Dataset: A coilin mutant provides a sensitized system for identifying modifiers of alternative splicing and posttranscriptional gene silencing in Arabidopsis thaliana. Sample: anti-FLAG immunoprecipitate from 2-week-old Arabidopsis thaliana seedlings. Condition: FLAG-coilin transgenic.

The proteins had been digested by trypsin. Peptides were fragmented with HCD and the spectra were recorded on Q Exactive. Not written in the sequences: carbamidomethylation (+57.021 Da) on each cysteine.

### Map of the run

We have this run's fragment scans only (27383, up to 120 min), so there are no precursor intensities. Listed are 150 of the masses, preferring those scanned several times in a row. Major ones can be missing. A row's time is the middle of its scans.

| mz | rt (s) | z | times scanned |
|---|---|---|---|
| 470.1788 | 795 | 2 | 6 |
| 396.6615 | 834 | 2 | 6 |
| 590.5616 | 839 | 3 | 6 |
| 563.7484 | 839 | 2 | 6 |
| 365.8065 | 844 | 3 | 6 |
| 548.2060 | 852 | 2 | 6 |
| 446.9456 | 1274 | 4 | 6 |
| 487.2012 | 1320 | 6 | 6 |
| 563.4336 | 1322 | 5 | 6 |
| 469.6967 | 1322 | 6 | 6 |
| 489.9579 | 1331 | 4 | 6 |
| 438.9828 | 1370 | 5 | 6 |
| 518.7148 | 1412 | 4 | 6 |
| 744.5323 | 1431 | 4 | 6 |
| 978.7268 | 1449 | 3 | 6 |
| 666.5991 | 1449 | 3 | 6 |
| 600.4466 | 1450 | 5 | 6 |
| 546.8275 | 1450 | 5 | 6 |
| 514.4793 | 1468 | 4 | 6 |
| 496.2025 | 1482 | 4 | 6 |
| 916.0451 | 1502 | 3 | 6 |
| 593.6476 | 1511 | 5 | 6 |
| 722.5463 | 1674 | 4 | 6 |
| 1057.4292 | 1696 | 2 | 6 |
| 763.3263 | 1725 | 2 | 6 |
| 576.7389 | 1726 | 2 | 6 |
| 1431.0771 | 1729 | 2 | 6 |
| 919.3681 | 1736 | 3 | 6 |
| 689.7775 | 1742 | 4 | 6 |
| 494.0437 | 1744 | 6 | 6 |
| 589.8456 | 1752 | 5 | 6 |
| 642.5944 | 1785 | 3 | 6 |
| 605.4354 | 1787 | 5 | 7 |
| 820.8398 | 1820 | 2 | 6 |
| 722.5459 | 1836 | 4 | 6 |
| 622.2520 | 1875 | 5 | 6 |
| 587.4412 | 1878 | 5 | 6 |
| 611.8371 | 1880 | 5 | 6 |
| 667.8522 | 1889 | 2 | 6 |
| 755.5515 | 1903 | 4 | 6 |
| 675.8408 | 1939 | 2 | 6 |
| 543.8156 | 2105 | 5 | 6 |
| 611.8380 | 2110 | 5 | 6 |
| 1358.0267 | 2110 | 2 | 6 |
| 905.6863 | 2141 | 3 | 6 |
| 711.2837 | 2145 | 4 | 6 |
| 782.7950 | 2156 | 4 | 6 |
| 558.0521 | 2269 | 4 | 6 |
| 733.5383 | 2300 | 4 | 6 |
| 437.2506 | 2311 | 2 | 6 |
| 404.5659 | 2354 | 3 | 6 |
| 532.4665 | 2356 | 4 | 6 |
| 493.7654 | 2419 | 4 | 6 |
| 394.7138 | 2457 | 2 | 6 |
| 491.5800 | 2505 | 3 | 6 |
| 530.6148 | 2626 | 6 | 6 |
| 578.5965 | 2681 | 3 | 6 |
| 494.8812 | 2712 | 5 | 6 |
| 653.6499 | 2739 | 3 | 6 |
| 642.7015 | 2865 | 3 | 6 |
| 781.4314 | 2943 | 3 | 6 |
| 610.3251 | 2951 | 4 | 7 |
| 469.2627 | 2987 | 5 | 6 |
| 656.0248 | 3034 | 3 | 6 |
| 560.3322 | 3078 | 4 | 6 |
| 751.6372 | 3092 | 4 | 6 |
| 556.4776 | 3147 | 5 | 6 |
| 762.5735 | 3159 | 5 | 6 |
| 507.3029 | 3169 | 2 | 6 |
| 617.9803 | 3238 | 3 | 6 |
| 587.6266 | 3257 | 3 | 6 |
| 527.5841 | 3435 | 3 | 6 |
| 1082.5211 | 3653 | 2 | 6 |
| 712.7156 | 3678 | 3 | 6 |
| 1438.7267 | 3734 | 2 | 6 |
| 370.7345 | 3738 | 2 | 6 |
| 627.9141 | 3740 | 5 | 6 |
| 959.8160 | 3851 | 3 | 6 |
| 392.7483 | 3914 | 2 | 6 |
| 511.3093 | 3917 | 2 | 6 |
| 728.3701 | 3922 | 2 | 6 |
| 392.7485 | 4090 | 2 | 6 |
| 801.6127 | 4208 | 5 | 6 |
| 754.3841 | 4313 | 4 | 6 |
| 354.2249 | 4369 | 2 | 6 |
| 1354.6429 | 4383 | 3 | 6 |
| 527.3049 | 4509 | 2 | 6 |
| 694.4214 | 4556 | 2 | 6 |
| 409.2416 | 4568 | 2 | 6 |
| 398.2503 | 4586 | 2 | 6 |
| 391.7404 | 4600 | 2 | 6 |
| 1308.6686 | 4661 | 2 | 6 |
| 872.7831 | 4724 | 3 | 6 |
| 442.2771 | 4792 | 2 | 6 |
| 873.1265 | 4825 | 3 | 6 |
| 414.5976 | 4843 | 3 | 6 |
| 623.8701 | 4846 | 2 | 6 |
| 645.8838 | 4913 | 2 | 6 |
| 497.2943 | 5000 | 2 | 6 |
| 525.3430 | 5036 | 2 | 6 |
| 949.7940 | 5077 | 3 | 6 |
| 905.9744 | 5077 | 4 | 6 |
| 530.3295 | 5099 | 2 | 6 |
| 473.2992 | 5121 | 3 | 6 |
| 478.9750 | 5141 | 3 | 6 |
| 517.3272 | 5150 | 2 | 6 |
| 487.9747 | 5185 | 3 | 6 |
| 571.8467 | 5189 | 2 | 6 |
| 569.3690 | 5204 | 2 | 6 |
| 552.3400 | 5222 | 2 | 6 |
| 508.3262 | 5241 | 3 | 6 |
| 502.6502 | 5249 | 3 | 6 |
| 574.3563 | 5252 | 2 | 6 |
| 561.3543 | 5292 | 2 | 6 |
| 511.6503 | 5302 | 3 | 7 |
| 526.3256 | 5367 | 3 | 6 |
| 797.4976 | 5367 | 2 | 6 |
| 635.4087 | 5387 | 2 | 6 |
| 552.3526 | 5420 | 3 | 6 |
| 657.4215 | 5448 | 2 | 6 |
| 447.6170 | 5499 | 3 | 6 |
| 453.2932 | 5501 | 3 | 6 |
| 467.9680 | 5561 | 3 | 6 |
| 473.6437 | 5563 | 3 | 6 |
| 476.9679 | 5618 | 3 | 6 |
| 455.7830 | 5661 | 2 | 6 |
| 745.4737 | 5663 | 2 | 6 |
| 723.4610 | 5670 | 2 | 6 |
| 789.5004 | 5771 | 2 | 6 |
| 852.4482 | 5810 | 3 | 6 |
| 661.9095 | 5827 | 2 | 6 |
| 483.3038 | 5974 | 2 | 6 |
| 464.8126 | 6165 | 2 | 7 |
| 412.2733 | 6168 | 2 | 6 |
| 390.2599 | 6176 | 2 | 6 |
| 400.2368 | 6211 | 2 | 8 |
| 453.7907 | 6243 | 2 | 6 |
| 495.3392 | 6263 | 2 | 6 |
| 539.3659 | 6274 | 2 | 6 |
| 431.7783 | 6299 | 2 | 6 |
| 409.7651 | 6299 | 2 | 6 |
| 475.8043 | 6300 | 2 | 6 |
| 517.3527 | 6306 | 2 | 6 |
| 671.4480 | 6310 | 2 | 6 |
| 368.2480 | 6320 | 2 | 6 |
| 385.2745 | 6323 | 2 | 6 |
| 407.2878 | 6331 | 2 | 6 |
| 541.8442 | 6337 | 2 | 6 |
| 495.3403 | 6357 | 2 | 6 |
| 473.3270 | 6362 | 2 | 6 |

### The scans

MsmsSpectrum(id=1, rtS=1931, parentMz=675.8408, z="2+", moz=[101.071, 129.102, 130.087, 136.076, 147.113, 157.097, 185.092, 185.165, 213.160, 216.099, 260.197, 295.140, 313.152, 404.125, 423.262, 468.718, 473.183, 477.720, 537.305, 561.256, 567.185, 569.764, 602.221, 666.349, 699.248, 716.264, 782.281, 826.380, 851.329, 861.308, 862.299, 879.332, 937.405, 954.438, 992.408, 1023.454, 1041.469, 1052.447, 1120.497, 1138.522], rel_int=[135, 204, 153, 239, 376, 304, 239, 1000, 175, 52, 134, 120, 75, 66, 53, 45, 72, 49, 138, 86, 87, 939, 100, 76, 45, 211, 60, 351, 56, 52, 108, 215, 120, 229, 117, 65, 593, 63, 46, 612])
Proposed sequence: VIPSQCENYIK
Certainty: 0.99
Protein: hypothetical protein (AT9943_LOCUS17021, A0A7G2F1H0)
Labelled peaks: 147.113: y1, 260.197: y2, 423.262: y3, 537.305: y4, 666.349: y5, 826.380: y6, 954.438: y7, 477.720: y7^2, 1041.469: y8, 1138.522: y9, 569.764: y9^2, 213.160: b2, 129.102: y1-H2O, 130.087: y1-NH3, 937.405: y7-NH3, 468.718: y7-H2O^2, 1023.454: y8-H2O, 561.256: y9-NH3^2, 185.165: a2, 157.097: internal PS-CO, 185.092: internal PS, 216.099: internal SQ, 295.140: internal PSQ-H2O, 313.152: internal PSQ, 404.125: internal CEN, 473.183: internal PSQC, 567.185: internal CENY, 602.221: internal PSQCE, 716.264: internal PSQCEN, 101.071: imm Q, 136.076: imm Y

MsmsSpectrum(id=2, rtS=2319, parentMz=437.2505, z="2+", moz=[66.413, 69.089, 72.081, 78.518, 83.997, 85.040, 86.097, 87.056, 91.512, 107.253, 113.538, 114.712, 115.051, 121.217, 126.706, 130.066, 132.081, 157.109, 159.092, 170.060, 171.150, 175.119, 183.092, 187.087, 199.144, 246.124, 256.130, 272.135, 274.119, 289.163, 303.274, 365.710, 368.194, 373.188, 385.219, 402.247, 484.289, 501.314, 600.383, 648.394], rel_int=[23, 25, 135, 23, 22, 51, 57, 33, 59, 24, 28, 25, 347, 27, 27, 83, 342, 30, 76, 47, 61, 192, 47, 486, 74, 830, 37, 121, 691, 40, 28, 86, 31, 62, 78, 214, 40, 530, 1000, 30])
Proposed sequence: SWVVLNR
Certainty: 0.99
Protein: Coilin (COIL, Q8RWK8)
Labelled peaks: 175.119: y1, 289.163: y2, 402.247: y3, 501.314: y4, 600.383: y5, 274.119: b2, 373.188: b3, 157.109: y1-H2O, 272.135: y2-NH3, 385.219: y3-NH3, 484.289: y4-NH3, 246.124: a2, 171.150: internal VV-CO, 199.144: internal VV, 72.081: imm V, 86.097: imm L/I, 87.056: imm N, 159.092: imm W

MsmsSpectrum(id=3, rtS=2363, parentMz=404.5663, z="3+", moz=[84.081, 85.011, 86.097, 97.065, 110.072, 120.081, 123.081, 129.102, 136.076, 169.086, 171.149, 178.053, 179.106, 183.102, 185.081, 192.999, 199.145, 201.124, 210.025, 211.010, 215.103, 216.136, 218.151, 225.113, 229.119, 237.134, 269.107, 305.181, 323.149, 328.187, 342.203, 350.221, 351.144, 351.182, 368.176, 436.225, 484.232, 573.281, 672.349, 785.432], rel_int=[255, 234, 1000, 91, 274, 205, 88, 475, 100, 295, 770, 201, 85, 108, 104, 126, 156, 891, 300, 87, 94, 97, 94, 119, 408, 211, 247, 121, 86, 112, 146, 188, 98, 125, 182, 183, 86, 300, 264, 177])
Proposed sequence: VVDLIVHMSKA
Certainty: 0.99
Protein: Glyceraldehyde-3-phosphate dehydrogenase GAPC2, cytosolic (GAPC2, Q9FX54) (or a close relative)
Labelled peaks: 218.151: y2, 305.181: y3, 436.225: y4, 573.281: y5, 672.349: y6, 785.432: y7, 199.145: b2, 201.124: y2-NH3, 171.149: a2, 215.103: internal VD, 216.136: internal SK, 229.119: internal DL, 237.134: internal VH, 269.107: internal HM, 328.187: internal VDL, 342.203: internal DLI, 350.221: internal IVH, 368.176: internal VHM, 484.232: internal HMSK, 84.081: imm K-NH3, 86.097: imm L/I, 110.072: imm H

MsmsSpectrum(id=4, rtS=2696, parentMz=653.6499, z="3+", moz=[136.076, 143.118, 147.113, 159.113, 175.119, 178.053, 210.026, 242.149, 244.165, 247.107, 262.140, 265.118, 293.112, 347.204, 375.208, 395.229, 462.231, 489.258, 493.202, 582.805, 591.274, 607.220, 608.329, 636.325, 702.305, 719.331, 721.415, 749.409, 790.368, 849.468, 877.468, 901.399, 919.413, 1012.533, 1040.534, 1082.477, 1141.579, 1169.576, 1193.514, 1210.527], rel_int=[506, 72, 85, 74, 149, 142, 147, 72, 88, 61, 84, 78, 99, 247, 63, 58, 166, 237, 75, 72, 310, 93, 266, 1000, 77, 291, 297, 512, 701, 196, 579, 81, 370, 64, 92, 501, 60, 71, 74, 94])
Proposed sequence: RNFAFIQYEAQEDATR
Certainty: 0.99
Protein: Serine/arginine-rich splicing factor RS41 (RS41, P92966) (or a close relative)
Labelled peaks: 175.119: y1, 347.204: y3, 462.231: y4, 591.274: y5, 719.331: y6, 790.368: y7, 919.413: y8, 1082.477: y9, 1210.527: y10, 489.258: b4, 636.325: b5, 749.409: b6, 375.208: b6^2, 877.468: b7, 1040.534: b8, 1169.576: b9, 702.305: y6-NH3, 901.399: y8-H2O, 1193.514: y10-NH3, 608.329: a5, 721.415: a6, 849.468: a7, 1012.533: a8, 1141.579: a9, 242.149: internal IQ, 265.118: internal YE-CO, 293.112: internal YE, 136.076: imm Y

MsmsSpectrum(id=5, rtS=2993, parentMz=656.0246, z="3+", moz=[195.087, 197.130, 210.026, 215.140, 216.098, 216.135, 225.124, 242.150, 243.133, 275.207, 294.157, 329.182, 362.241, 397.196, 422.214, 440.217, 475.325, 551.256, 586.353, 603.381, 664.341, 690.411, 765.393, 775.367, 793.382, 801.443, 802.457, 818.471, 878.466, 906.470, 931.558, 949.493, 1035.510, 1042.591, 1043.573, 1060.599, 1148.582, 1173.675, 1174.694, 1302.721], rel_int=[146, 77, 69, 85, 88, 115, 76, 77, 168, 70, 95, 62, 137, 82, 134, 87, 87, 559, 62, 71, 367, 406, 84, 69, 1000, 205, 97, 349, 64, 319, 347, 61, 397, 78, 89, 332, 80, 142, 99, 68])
Proposed sequence: HGVQELEIELQSQLSKK
Certainty: 0.99
Protein: Keratin, type I cytoskeletal 9 (KRT9, P35527, Homo sapiens) (or a close relative), a common contaminant
Labelled peaks: 275.207: y2, 362.241: y3, 475.325: y4, 603.381: y5, 690.411: y6, 818.471: y7, 931.558: y8, 1060.599: y9, 1173.675: y10, 1302.721: y11, 195.087: b2, 294.157: b3, 422.214: b4, 551.256: b5, 664.341: b6, 793.382: b7, 397.196: b7^2, 906.470: b8, 1035.510: b9, 1148.582: b10, 586.353: y5-NH3, 801.443: y7-NH3, 1042.591: y9-H2O, 1043.573: y9-NH3, 775.367: b7-H2O, 765.393: a7, 878.466: a8, 215.140: internal EL-CO, 216.098: internal QS, 216.135: internal SK, 225.124: internal EL-H2O, 242.150: internal LQ, 243.133: internal EL, 329.182: internal LQS

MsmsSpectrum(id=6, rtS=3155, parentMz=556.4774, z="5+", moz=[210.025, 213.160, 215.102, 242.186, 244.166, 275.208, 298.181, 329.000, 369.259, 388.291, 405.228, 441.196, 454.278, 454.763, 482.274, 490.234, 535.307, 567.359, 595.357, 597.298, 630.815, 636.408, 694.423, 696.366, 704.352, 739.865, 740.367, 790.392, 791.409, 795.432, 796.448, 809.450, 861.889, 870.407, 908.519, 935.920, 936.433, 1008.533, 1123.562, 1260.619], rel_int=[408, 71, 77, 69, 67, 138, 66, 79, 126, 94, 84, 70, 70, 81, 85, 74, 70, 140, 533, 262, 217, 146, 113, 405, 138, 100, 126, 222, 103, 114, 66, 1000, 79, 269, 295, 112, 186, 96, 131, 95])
Proposed sequence: LVRPEVDVMCTAFHDNEETFLKK
Certainty: 0.99
Protein: Albumin (ALB, P02768, Homo sapiens), a common contaminant
Labelled peaks: 275.208: y2, 388.291: y3, 636.408: y5, 1008.533: y8, 1123.562: y9, 1260.619: y10, 630.815: y10^2, 704.352: y11^2, 739.865: y12^2, 790.392: y13^2, 870.407: y14^2, 935.920: y15^2, 213.160: b2, 369.259: b3, 595.357: b5, 298.181: b5^2, 694.423: b6, 809.450: b7, 405.228: b7^2, 908.519: b8, 454.763: b8^2, 861.889: y14-NH3^2, 567.359: a5, 215.102: internal VD, 242.186: internal LK, 441.196: internal PEVD, 482.274: internal VRPE, 740.367: y12^2+i

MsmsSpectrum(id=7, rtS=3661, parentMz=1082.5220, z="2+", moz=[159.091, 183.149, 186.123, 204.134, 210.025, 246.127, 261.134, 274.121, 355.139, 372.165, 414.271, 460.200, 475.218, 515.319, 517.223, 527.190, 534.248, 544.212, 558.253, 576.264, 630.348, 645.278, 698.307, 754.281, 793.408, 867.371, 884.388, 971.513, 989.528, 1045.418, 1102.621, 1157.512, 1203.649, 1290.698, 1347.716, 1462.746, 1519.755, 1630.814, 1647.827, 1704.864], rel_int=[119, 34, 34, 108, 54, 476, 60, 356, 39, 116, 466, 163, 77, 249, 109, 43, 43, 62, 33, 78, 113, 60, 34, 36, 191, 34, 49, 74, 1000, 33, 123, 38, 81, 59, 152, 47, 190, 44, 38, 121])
Proposed sequence: CIWGQGDGSTIPVYDTPIGK
Certainty: 0.99
Protein: Nitrilase 1 (NIT1, P32961) (or a close relative)
Labelled peaks: 204.134: y2, 414.271: y4, 515.319: y5, 630.348: y6, 793.408: y7, 989.528: y9, 1102.621: y10, 1203.649: y11, 1290.698: y12, 1347.716: y13, 1462.746: y14, 1519.755: y15, 1647.827: y16, 1704.864: y17, 274.121: b2, 460.200: b3, 517.223: b4, 645.278: b5, 186.123: y2-H2O, 971.513: y9-H2O, 1630.814: y16-NH3, 1045.418: b10-NH3, 1157.512: b11-H2O, 246.127: a2, 372.165: internal WGQ, 475.218: internal PVYD, 576.264: internal PVYDT, 159.091: imm W

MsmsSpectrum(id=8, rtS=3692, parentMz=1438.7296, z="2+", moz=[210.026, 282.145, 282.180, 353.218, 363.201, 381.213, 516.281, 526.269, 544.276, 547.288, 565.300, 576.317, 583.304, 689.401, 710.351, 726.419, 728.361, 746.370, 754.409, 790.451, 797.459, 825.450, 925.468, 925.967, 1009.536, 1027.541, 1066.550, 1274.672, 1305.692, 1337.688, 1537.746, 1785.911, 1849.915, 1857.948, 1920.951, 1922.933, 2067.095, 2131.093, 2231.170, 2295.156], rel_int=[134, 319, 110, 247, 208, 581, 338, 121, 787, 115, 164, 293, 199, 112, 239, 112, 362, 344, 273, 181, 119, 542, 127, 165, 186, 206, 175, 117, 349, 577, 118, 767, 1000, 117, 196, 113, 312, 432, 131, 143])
Proposed sequence: TTPPSVYPLAPGSAAQTNSM[Oxidation]VTLGCLVK
Certainty: 0.90
Labelled peaks: 576.317: y5, 689.401: y6, 790.451: y7, 1537.746: y14, 1849.915: y18, 925.468: y18^2, 1920.951: y19, 2131.093: y21, 1337.688: y26^2, 583.304: b6, 746.370: b7, 1027.541: b10, 1274.672: y12-CH4SO, 1785.911: y18-CH4SO, 2067.095: y21-CH4SO, 1305.692: y26-CH4SO^2, 282.145: b3-H2O, 565.300: b6-H2O, 728.361: b7-H2O, 1009.536: b10-H2O, 282.180: internal PLA, 381.213: internal PPSV, 544.276: internal PPSVY, 925.967: y18^2+i

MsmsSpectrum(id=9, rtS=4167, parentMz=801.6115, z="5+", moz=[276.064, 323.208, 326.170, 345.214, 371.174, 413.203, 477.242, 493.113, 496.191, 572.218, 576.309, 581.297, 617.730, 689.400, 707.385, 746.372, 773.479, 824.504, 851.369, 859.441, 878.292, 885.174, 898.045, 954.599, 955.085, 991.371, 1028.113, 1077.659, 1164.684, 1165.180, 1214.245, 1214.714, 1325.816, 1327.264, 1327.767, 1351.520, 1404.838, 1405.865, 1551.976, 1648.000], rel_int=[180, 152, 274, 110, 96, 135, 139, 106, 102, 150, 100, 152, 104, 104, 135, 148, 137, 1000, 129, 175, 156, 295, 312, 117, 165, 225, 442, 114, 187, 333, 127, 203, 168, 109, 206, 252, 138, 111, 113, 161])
Proposed sequence: DCGCKPCICTVPEVSSVFIFPPKPKDVLTITLTPK
Certainty: 0.90
Labelled peaks: 345.214: y3, 773.479: y7, 1325.816: y12, 1648.000: y15, 824.504: y15^2, 898.045: y16^2, 1028.113: y18^2, 1077.659: y19^2, 1164.684: y21^2, 1327.264: y24^2, 885.174: y24^3, 276.064: b2, 493.113: b4, 878.292: b7, 991.371: b8, 496.191: b8^2, 1351.520: b11, 617.730: b10-H2O^2, 323.208: internal PPK, 326.170: internal VPE, 371.174: internal PCI, 413.203: internal PEVS, 1165.180: y21^2+i, 1327.767: y24^2+i

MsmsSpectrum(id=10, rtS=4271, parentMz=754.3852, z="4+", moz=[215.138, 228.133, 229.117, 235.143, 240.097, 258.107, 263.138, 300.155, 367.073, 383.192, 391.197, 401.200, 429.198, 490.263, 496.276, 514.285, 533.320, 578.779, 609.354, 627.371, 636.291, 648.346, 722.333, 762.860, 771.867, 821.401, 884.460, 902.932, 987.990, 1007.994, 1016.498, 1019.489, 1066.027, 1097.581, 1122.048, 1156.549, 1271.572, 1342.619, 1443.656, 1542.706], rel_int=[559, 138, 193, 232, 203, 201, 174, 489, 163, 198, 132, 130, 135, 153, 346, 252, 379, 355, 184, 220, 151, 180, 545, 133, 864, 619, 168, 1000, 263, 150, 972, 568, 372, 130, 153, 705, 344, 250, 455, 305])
Proposed sequence: TILDAIEQVGGIYVVTADHGNAEDMVKR
Certainty: 0.99
Protein: Probable 2,3-bisphosphoglycerate-independent phosphoglycerate mutase 2 (PGM2, Q9M9K1)
Labelled peaks: 533.320: y4, 648.346: y5, 1019.489: y9, 1156.549: y10, 578.779: y10^2, 1271.572: y11, 636.291: y11^2, 1342.619: y12, 1443.656: y13, 722.333: y13^2, 771.867: y14^2, 821.401: y15^2, 902.932: y16^2, 987.990: y18^2, 1016.498: y19^2, 1066.027: y20^2, 215.138: b2, 514.285: b5, 627.371: b6, 884.460: b8, 1097.581: b11, 762.860: y14-H2O^2, 496.276: b5-H2O, 609.354: b6-H2O, 228.133: internal QV, 229.117: internal LD, 235.143: internal YV-CO, 240.097: internal EQ-H2O, 258.107: internal EQ, 263.138: internal YV, 300.155: internal LDA, 391.197: internal GGIY, 429.198: internal DAIE

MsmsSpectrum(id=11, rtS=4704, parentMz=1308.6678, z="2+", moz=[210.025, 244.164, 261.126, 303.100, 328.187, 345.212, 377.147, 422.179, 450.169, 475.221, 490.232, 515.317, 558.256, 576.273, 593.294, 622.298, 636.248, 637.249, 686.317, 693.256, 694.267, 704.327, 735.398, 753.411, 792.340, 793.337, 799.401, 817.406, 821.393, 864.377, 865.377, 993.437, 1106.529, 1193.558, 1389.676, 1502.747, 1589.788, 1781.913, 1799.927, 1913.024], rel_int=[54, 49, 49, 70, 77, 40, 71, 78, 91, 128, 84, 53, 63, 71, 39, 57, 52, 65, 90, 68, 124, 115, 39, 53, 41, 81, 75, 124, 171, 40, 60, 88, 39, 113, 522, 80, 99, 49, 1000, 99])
Proposed sequence: [Acetyl]-DVVMTQTPLSLPVSLGDQASISCR
Certainty: 0.90
Labelled peaks: 422.179: y3, 622.298: y5, 821.393: y7, 993.437: y9, 1106.529: y10, 1193.558: y11, 1389.676: y13, 1502.747: y14, 1589.788: y15, 1799.927: y17, 1781.913: y17-H2O, 328.187: a3

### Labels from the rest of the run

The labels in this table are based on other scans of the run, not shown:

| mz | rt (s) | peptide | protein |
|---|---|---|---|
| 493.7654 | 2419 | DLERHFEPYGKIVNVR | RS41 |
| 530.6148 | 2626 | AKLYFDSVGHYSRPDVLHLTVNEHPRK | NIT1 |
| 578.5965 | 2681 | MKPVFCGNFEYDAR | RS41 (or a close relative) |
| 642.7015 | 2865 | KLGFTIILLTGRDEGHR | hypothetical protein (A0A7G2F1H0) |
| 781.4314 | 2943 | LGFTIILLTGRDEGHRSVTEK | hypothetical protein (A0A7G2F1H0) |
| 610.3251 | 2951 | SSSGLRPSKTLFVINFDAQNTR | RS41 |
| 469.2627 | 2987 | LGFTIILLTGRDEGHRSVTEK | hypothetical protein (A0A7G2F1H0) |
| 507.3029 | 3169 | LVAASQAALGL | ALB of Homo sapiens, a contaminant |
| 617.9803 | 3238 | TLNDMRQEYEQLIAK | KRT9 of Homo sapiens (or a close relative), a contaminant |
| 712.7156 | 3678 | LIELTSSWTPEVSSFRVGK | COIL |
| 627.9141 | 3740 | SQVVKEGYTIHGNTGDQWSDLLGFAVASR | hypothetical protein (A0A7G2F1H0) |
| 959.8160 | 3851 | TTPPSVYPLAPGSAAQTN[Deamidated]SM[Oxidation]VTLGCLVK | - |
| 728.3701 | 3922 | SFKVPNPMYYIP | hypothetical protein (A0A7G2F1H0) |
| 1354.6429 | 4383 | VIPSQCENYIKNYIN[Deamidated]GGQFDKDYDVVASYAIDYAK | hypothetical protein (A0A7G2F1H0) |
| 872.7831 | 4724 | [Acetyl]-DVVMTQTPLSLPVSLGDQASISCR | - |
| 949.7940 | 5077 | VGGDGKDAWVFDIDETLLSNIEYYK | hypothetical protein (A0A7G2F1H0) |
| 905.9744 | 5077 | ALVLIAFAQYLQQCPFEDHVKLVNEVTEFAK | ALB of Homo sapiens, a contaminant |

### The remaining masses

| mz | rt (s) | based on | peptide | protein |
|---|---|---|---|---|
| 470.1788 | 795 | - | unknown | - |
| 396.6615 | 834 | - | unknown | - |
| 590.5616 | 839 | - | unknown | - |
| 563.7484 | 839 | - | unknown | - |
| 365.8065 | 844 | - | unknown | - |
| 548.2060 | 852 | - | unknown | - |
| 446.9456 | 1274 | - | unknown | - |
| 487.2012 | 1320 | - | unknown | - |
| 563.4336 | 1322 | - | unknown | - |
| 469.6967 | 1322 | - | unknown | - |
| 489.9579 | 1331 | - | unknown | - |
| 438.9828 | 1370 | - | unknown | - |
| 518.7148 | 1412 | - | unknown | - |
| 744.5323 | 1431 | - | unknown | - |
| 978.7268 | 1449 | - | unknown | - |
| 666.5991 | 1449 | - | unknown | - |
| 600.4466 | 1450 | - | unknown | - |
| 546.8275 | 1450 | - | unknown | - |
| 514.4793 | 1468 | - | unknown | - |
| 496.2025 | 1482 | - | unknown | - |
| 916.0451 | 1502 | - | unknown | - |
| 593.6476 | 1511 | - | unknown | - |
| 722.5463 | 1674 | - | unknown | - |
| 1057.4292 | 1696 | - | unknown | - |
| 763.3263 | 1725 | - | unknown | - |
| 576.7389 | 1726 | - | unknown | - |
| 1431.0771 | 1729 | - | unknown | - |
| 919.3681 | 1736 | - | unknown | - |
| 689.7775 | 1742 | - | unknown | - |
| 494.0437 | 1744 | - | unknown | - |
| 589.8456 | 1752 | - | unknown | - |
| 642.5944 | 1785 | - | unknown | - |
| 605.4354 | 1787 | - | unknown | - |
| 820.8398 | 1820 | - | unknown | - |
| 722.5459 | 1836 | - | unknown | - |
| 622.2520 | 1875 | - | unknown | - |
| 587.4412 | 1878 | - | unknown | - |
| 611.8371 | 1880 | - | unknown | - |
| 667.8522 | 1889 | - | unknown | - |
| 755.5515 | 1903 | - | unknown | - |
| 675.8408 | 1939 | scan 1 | VIPSQCENYIK | hypothetical protein (A0A7G2F1H0) |
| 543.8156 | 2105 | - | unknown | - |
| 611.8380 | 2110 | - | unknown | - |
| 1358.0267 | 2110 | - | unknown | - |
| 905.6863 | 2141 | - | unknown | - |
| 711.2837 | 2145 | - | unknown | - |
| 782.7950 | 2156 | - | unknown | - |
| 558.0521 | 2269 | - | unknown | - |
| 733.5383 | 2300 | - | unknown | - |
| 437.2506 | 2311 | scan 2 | SWVVLNR | COIL |
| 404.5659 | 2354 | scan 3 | VVDLIVHMSKA | GAPC2 (or a close relative) |
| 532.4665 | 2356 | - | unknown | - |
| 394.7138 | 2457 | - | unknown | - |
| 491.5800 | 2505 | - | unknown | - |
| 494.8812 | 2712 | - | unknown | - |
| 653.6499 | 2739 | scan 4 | RNFAFIQYEAQEDATR | RS41 (or a close relative) |
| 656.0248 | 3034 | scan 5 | HGVQELEIELQSQLSKK | KRT9 of Homo sapiens (or a close relative), a contaminant |
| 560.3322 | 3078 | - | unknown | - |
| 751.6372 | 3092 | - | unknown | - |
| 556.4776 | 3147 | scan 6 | LVRPEVDVMCTAFHDNEETFLKK | ALB of Homo sapiens, a contaminant |
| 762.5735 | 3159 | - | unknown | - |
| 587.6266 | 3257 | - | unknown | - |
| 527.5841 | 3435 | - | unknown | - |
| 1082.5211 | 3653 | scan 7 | CIWGQGDGSTIPVYDTPIGK | NIT1 (or a close relative) |
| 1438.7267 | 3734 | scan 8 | TTPPSVYPLAPGSAAQTNSM[Oxidation]VTLGCLVK | - |
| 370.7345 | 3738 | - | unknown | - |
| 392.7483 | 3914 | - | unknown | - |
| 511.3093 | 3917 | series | probably a PEG-type polymer or detergent, one of a series 44.026 Da apart in neutral mass | - |
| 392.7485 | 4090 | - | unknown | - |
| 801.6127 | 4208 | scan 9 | DCGCKPCICTVPEVSSVFIFPPKPKDVLTITLTPK | - |
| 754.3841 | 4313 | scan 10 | TILDAIEQVGGIYVVTADHGNAEDMVKR | PGM2 |
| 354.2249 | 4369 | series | probably a PEG-type polymer or detergent, one of a series 44.026 Da apart in neutral mass | - |
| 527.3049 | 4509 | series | probably a PEG-type polymer or detergent, one of a series 44.026 Da apart in neutral mass | - |
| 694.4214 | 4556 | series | probably a PEG-type polymer or detergent, one of a series 44.026 Da apart in neutral mass | - |
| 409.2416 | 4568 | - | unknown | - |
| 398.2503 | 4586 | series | probably a PEG-type polymer or detergent, one of a series 44.026 Da apart in neutral mass | - |
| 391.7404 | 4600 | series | probably a PEG-type polymer or detergent, one of a series 44.026 Da apart in neutral mass | - |
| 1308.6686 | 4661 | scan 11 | [Acetyl]-DVVMTQTPLSLPVSLGDQASISCR | - |
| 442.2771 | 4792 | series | probably a PEG-type polymer or detergent, one of a series 44.026 Da apart in neutral mass | - |
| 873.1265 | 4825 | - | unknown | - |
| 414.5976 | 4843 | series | probably a PEG-type polymer or detergent, one of a series 44.026 Da apart in neutral mass | - |
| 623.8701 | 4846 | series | probably a PEG-type polymer or detergent, one of a series 44.026 Da apart in neutral mass | - |
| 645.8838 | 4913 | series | probably a PEG-type polymer or detergent, one of a series 44.026 Da apart in neutral mass | - |
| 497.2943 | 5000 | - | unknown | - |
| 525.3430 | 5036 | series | probably a PEG-type polymer or detergent, one of a series 44.026 Da apart in neutral mass | - |
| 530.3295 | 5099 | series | probably a PEG-type polymer or detergent, one of a series 44.026 Da apart in neutral mass | - |
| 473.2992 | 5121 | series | probably a PEG-type polymer or detergent, one of a series 44.026 Da apart in neutral mass | - |
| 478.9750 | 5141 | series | probably a PEG-type polymer or detergent, one of a series 44.026 Da apart in neutral mass | - |
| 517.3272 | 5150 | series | probably a PEG-type polymer or detergent, one of a series 44.026 Da apart in neutral mass | - |
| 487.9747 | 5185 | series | probably a PEG-type polymer or detergent, one of a series 44.026 Da apart in neutral mass | - |
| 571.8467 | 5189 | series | probably a PEG-type polymer or detergent, one of a series 44.026 Da apart in neutral mass | - |
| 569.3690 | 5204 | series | probably a PEG-type polymer or detergent, one of a series 44.026 Da apart in neutral mass | - |
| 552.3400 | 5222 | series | probably a PEG-type polymer or detergent, one of a series 44.026 Da apart in neutral mass | - |
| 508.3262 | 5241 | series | probably a PEG-type polymer or detergent, one of a series 44.026 Da apart in neutral mass | - |
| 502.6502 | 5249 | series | probably a PEG-type polymer or detergent, one of a series 44.026 Da apart in neutral mass | - |
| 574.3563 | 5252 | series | probably a PEG-type polymer or detergent, one of a series 44.026 Da apart in neutral mass | - |
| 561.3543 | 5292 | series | probably a PEG-type polymer or detergent, one of a series 44.026 Da apart in neutral mass | - |
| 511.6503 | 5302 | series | probably a PEG-type polymer or detergent, one of a series 44.026 Da apart in neutral mass | - |
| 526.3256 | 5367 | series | probably a PEG-type polymer or detergent, one of a series 44.026 Da apart in neutral mass | - |
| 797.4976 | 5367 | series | probably a PEG-type polymer or detergent, one of a series 44.026 Da apart in neutral mass | - |
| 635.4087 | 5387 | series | probably a PEG-type polymer or detergent, one of a series 44.026 Da apart in neutral mass | - |
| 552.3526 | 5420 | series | probably a PEG-type polymer or detergent, one of a series 44.026 Da apart in neutral mass | - |
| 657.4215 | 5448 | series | probably a PEG-type polymer or detergent, one of a series 44.026 Da apart in neutral mass | - |
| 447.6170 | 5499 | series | probably a PEG-type polymer or detergent, one of a series 44.026 Da apart in neutral mass | - |
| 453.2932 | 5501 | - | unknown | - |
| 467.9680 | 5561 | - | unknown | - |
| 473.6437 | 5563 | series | probably a PEG-type polymer or detergent, one of a series 44.026 Da apart in neutral mass | - |
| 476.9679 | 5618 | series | probably a PEG-type polymer or detergent, one of a series 44.026 Da apart in neutral mass | - |
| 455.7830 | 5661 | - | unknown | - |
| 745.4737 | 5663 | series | probably a PEG-type polymer or detergent, one of a series 44.026 Da apart in neutral mass | - |
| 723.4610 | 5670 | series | probably a PEG-type polymer or detergent, one of a series 44.026 Da apart in neutral mass | - |
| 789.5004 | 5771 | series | probably a PEG-type polymer or detergent, one of a series 44.026 Da apart in neutral mass | - |
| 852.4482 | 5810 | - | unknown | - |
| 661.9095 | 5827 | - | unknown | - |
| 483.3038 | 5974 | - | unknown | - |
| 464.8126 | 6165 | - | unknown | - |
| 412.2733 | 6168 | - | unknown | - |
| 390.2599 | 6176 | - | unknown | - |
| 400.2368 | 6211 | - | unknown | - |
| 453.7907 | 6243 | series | probably a PEG-type polymer or detergent, one of a series 44.026 Da apart in neutral mass | - |
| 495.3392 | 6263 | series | probably a PEG-type polymer or detergent, one of a series 44.026 Da apart in neutral mass | - |
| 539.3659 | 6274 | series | probably a PEG-type polymer or detergent, one of a series 44.026 Da apart in neutral mass | - |
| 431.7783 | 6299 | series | probably a PEG-type polymer or detergent, one of a series 44.026 Da apart in neutral mass | - |
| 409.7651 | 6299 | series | probably a PEG-type polymer or detergent, one of a series 44.026 Da apart in neutral mass | - |
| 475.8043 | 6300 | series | probably a PEG-type polymer or detergent, one of a series 44.026 Da apart in neutral mass | - |
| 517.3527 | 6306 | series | probably a PEG-type polymer or detergent, one of a series 44.026 Da apart in neutral mass | - |
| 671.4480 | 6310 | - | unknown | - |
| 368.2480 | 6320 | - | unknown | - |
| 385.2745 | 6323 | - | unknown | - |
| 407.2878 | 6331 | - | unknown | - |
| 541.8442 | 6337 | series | probably a PEG-type polymer or detergent, one of a series 44.026 Da apart in neutral mass | - |
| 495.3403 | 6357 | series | probably a PEG-type polymer or detergent, one of a series 44.026 Da apart in neutral mass | - |
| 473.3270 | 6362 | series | probably a PEG-type polymer or detergent, one of a series 44.026 Da apart in neutral mass | - |

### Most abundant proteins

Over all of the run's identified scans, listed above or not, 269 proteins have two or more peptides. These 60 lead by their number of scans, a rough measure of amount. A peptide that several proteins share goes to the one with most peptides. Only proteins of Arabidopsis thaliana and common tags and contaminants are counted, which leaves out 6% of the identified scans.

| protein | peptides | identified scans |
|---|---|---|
| hypothetical protein (AT9943_LOCUS17021, A0A7G2F1H0) | 75 | 794 |
| Serine/arginine-rich splicing factor RS41 (RS41, P92966) | 30 | 293 |
| Albumin (ALB, P02768, Homo sapiens), a common contaminant | 62 | 291 |
| Coilin (COIL, Q8RWK8) | 47 | 286 |
| Probable 2,3-bisphosphoglycerate-independent phosphoglycerate mutase 2 (PGM2, Q9M9K1) | 50 | 268 |
| Nitrilase 1 (NIT1, P32961) | 30 | 236 |
| Keratin, type II cytoskeletal 1 (KRT1, P04264, Homo sapiens), a common contaminant | 31 | 164 |
| Phosphoserine aminotransferase 1, chloroplastic (PSAT1, Q96255) | 35 | 158 |
| Keratin, type I cytoskeletal 9 (KRT9, P35527, Homo sapiens), a common contaminant | 28 | 136 |
| Ribulose bisphosphate carboxylase large chain (rbcL, O03042) | 28 | 114 |
| Trypsin (P00761, Sus scrofa), a common contaminant | 12 | 72 |
| Keratin, type I cytoskeletal 16 (KRT16, P08779, Homo sapiens), a common contaminant | 22 | 70 |
| Chaperonin 60 subunit alpha 1, chloroplastic (CPN60A1, P21238) | 23 | 69 |
| Chaperonin 60 subunit beta 1, chloroplastic (CPN60B1, P21240) | 22 | 66 |
| Delta-1-pyrroline-5-carboxylate synthase A (P5CSA, P54887) | 23 | 55 |
| ATP synthase subunit alpha, chloroplastic (atpA, P56757) | 20 | 55 |
| Phosphoserine aminotransferase 2, chloroplastic (PSAT2, Q9SHP0) | 16 | 53 |
| Keratin, type I cytoskeletal 10 (KRT10, P13645, Homo sapiens), a common contaminant | 16 | 53 |
| Soluble inorganic pyrophosphatase 6, chloroplastic (PPA6, Q9LXC9) | 16 | 50 |
| Catalase-2 (CAT2, P25819) | 19 | 49 |
| Ribulose bisphosphate carboxylase/oxygenase activase, chloroplastic (RCA, P10896) | 19 | 49 |
| Elongation factor Tu, chloroplastic (TUFA, P17745) | 17 | 49 |
| Glyceraldehyde-3-phosphate dehydrogenase GAPC2, cytosolic (GAPC2, Q9FX54) (or a close relative) | 16 | 47 |
| Glyceraldehyde-3-phosphate dehydrogenase GAPB, chloroplastic (GAPB, P25857) | 19 | 45 |
| Keratin, type II cytoskeletal 6A (KRT6A, P02538, Homo sapiens), a common contaminant | 19 | 45 |
| Ribulose bisphosphate carboxylase small subunit 2B, chloroplastic (RBCS-2B, P10797) (or a close relative) | 9 | 42 |
| Heat shock 70 kDa protein 1 (HSP70-1, P22953) | 18 | 39 |
| Fructose-bisphosphate aldolase 8, cytosolic (FBA8, Q9LF98) | 16 | 36 |
| Transketolase-1, chloroplastic (TKL-1, Q8RWV0) | 15 | 31 |
| Elongation factor 1-alpha 1 (A1, P0DH99) | 9 | 30 |
| Myrosinase 1 (TGG1, P37702) | 15 | 29 |
| Bifunctional monothiol glutaredoxin-S16, chloroplastic (GRXS16, Q8H7F6) | 12 | 29 |
| Glutamine synthetase, chloroplastic/mitochondrial (GLN2, Q43127) | 11 | 29 |
| F18O14.25 (Q9LN45) | 9 | 29 |
| Probable xyloglucan endotransglucosylase/hydrolase protein 7 (XTH7, Q8LER3) | 9 | 28 |
| Ribulose bisphosphate carboxylase small subunit 1A, chloroplastic (RBCS-1A, P10795) | 6 | 28 |
| Photosystem I reaction center subunit N, chloroplastic (PSAN, P49107) | 7 | 25 |
| Glyceraldehyde-3-phosphate dehydrogenase GAPA1, chloroplastic (GAPA1, P25856) | 8 | 24 |
| Fructose-bisphosphate aldolase 2, chloroplastic (FBA2, Q944G9) | 11 | 23 |
| Keratin, type I cytoskeletal 14 (KRT14, P02533, Homo sapiens), a common contaminant | 8 | 22 |
| Photosystem I iron-sulfur center (psaC, P62090) | 6 | 20 |
| Clathrin interactor EPSIN 1 (EPSIN1, Q8VY07) | 10 | 18 |
| Serine hydroxymethyltransferase 1, mitochondrial (SHM1, Q9SZJ5) | 8 | 17 |
| ATP synthase subunit alpha, mitochondrial (ATPA, P92549) | 10 | 16 |
| Small ribosomal subunit protein eS8z (RPS8A, Q93VG5) | 6 | 16 |
| S5 DRBM domain-containing protein (At1g64880, A0A178WD24) | 9 | 15 |
| Tubulin alpha-2 chain (TUBA2, B9DGT7) (or a close relative) | 8 | 15 |
| Beta carbonic anhydrase 1, chloroplastic (BCA1, P27140) | 7 | 15 |
| MLP-like protein 328 (MLP328, Q9ZVF3) | 6 | 15 |
| Probable steroid-binding protein 3 (MP3, Q9SK39) | 6 | 15 |
| Probable elongation factor 1-gamma 2 (At1g57720, Q9FVT2) (or a close relative) | 5 | 15 |
| AT4G23670 protein (At4g23670, Q9SUR0) | 5 | 15 |
| Small ribosomal subunit protein uS10z/uS10x (RPS20A, P49200) | 7 | 14 |
| Proteasome subunit alpha type-4-A (PAC1, O81148) | 6 | 14 |
| Keratin, type II cytoskeletal 5 (KRT5, P13647, Homo sapiens), a common contaminant | 6 | 14 |
| Beta carbonic anhydrase 2, chloroplastic (BCA2, P42737) | 5 | 14 |
| Large ribosomal subunit protein uL2z (RPL8A, P46286) | 4 | 14 |
| Small ribosomal subunit protein eS6z (RPS6A, O48549) (or a close relative) | 3 | 14 |
| Large ribosomal subunit protein uL4y (RPL4D, P49691) | 7 | 13 |
| Large ribosomal subunit protein uL6z/uL6y (RPL9B, P49209) | 7 | 13 |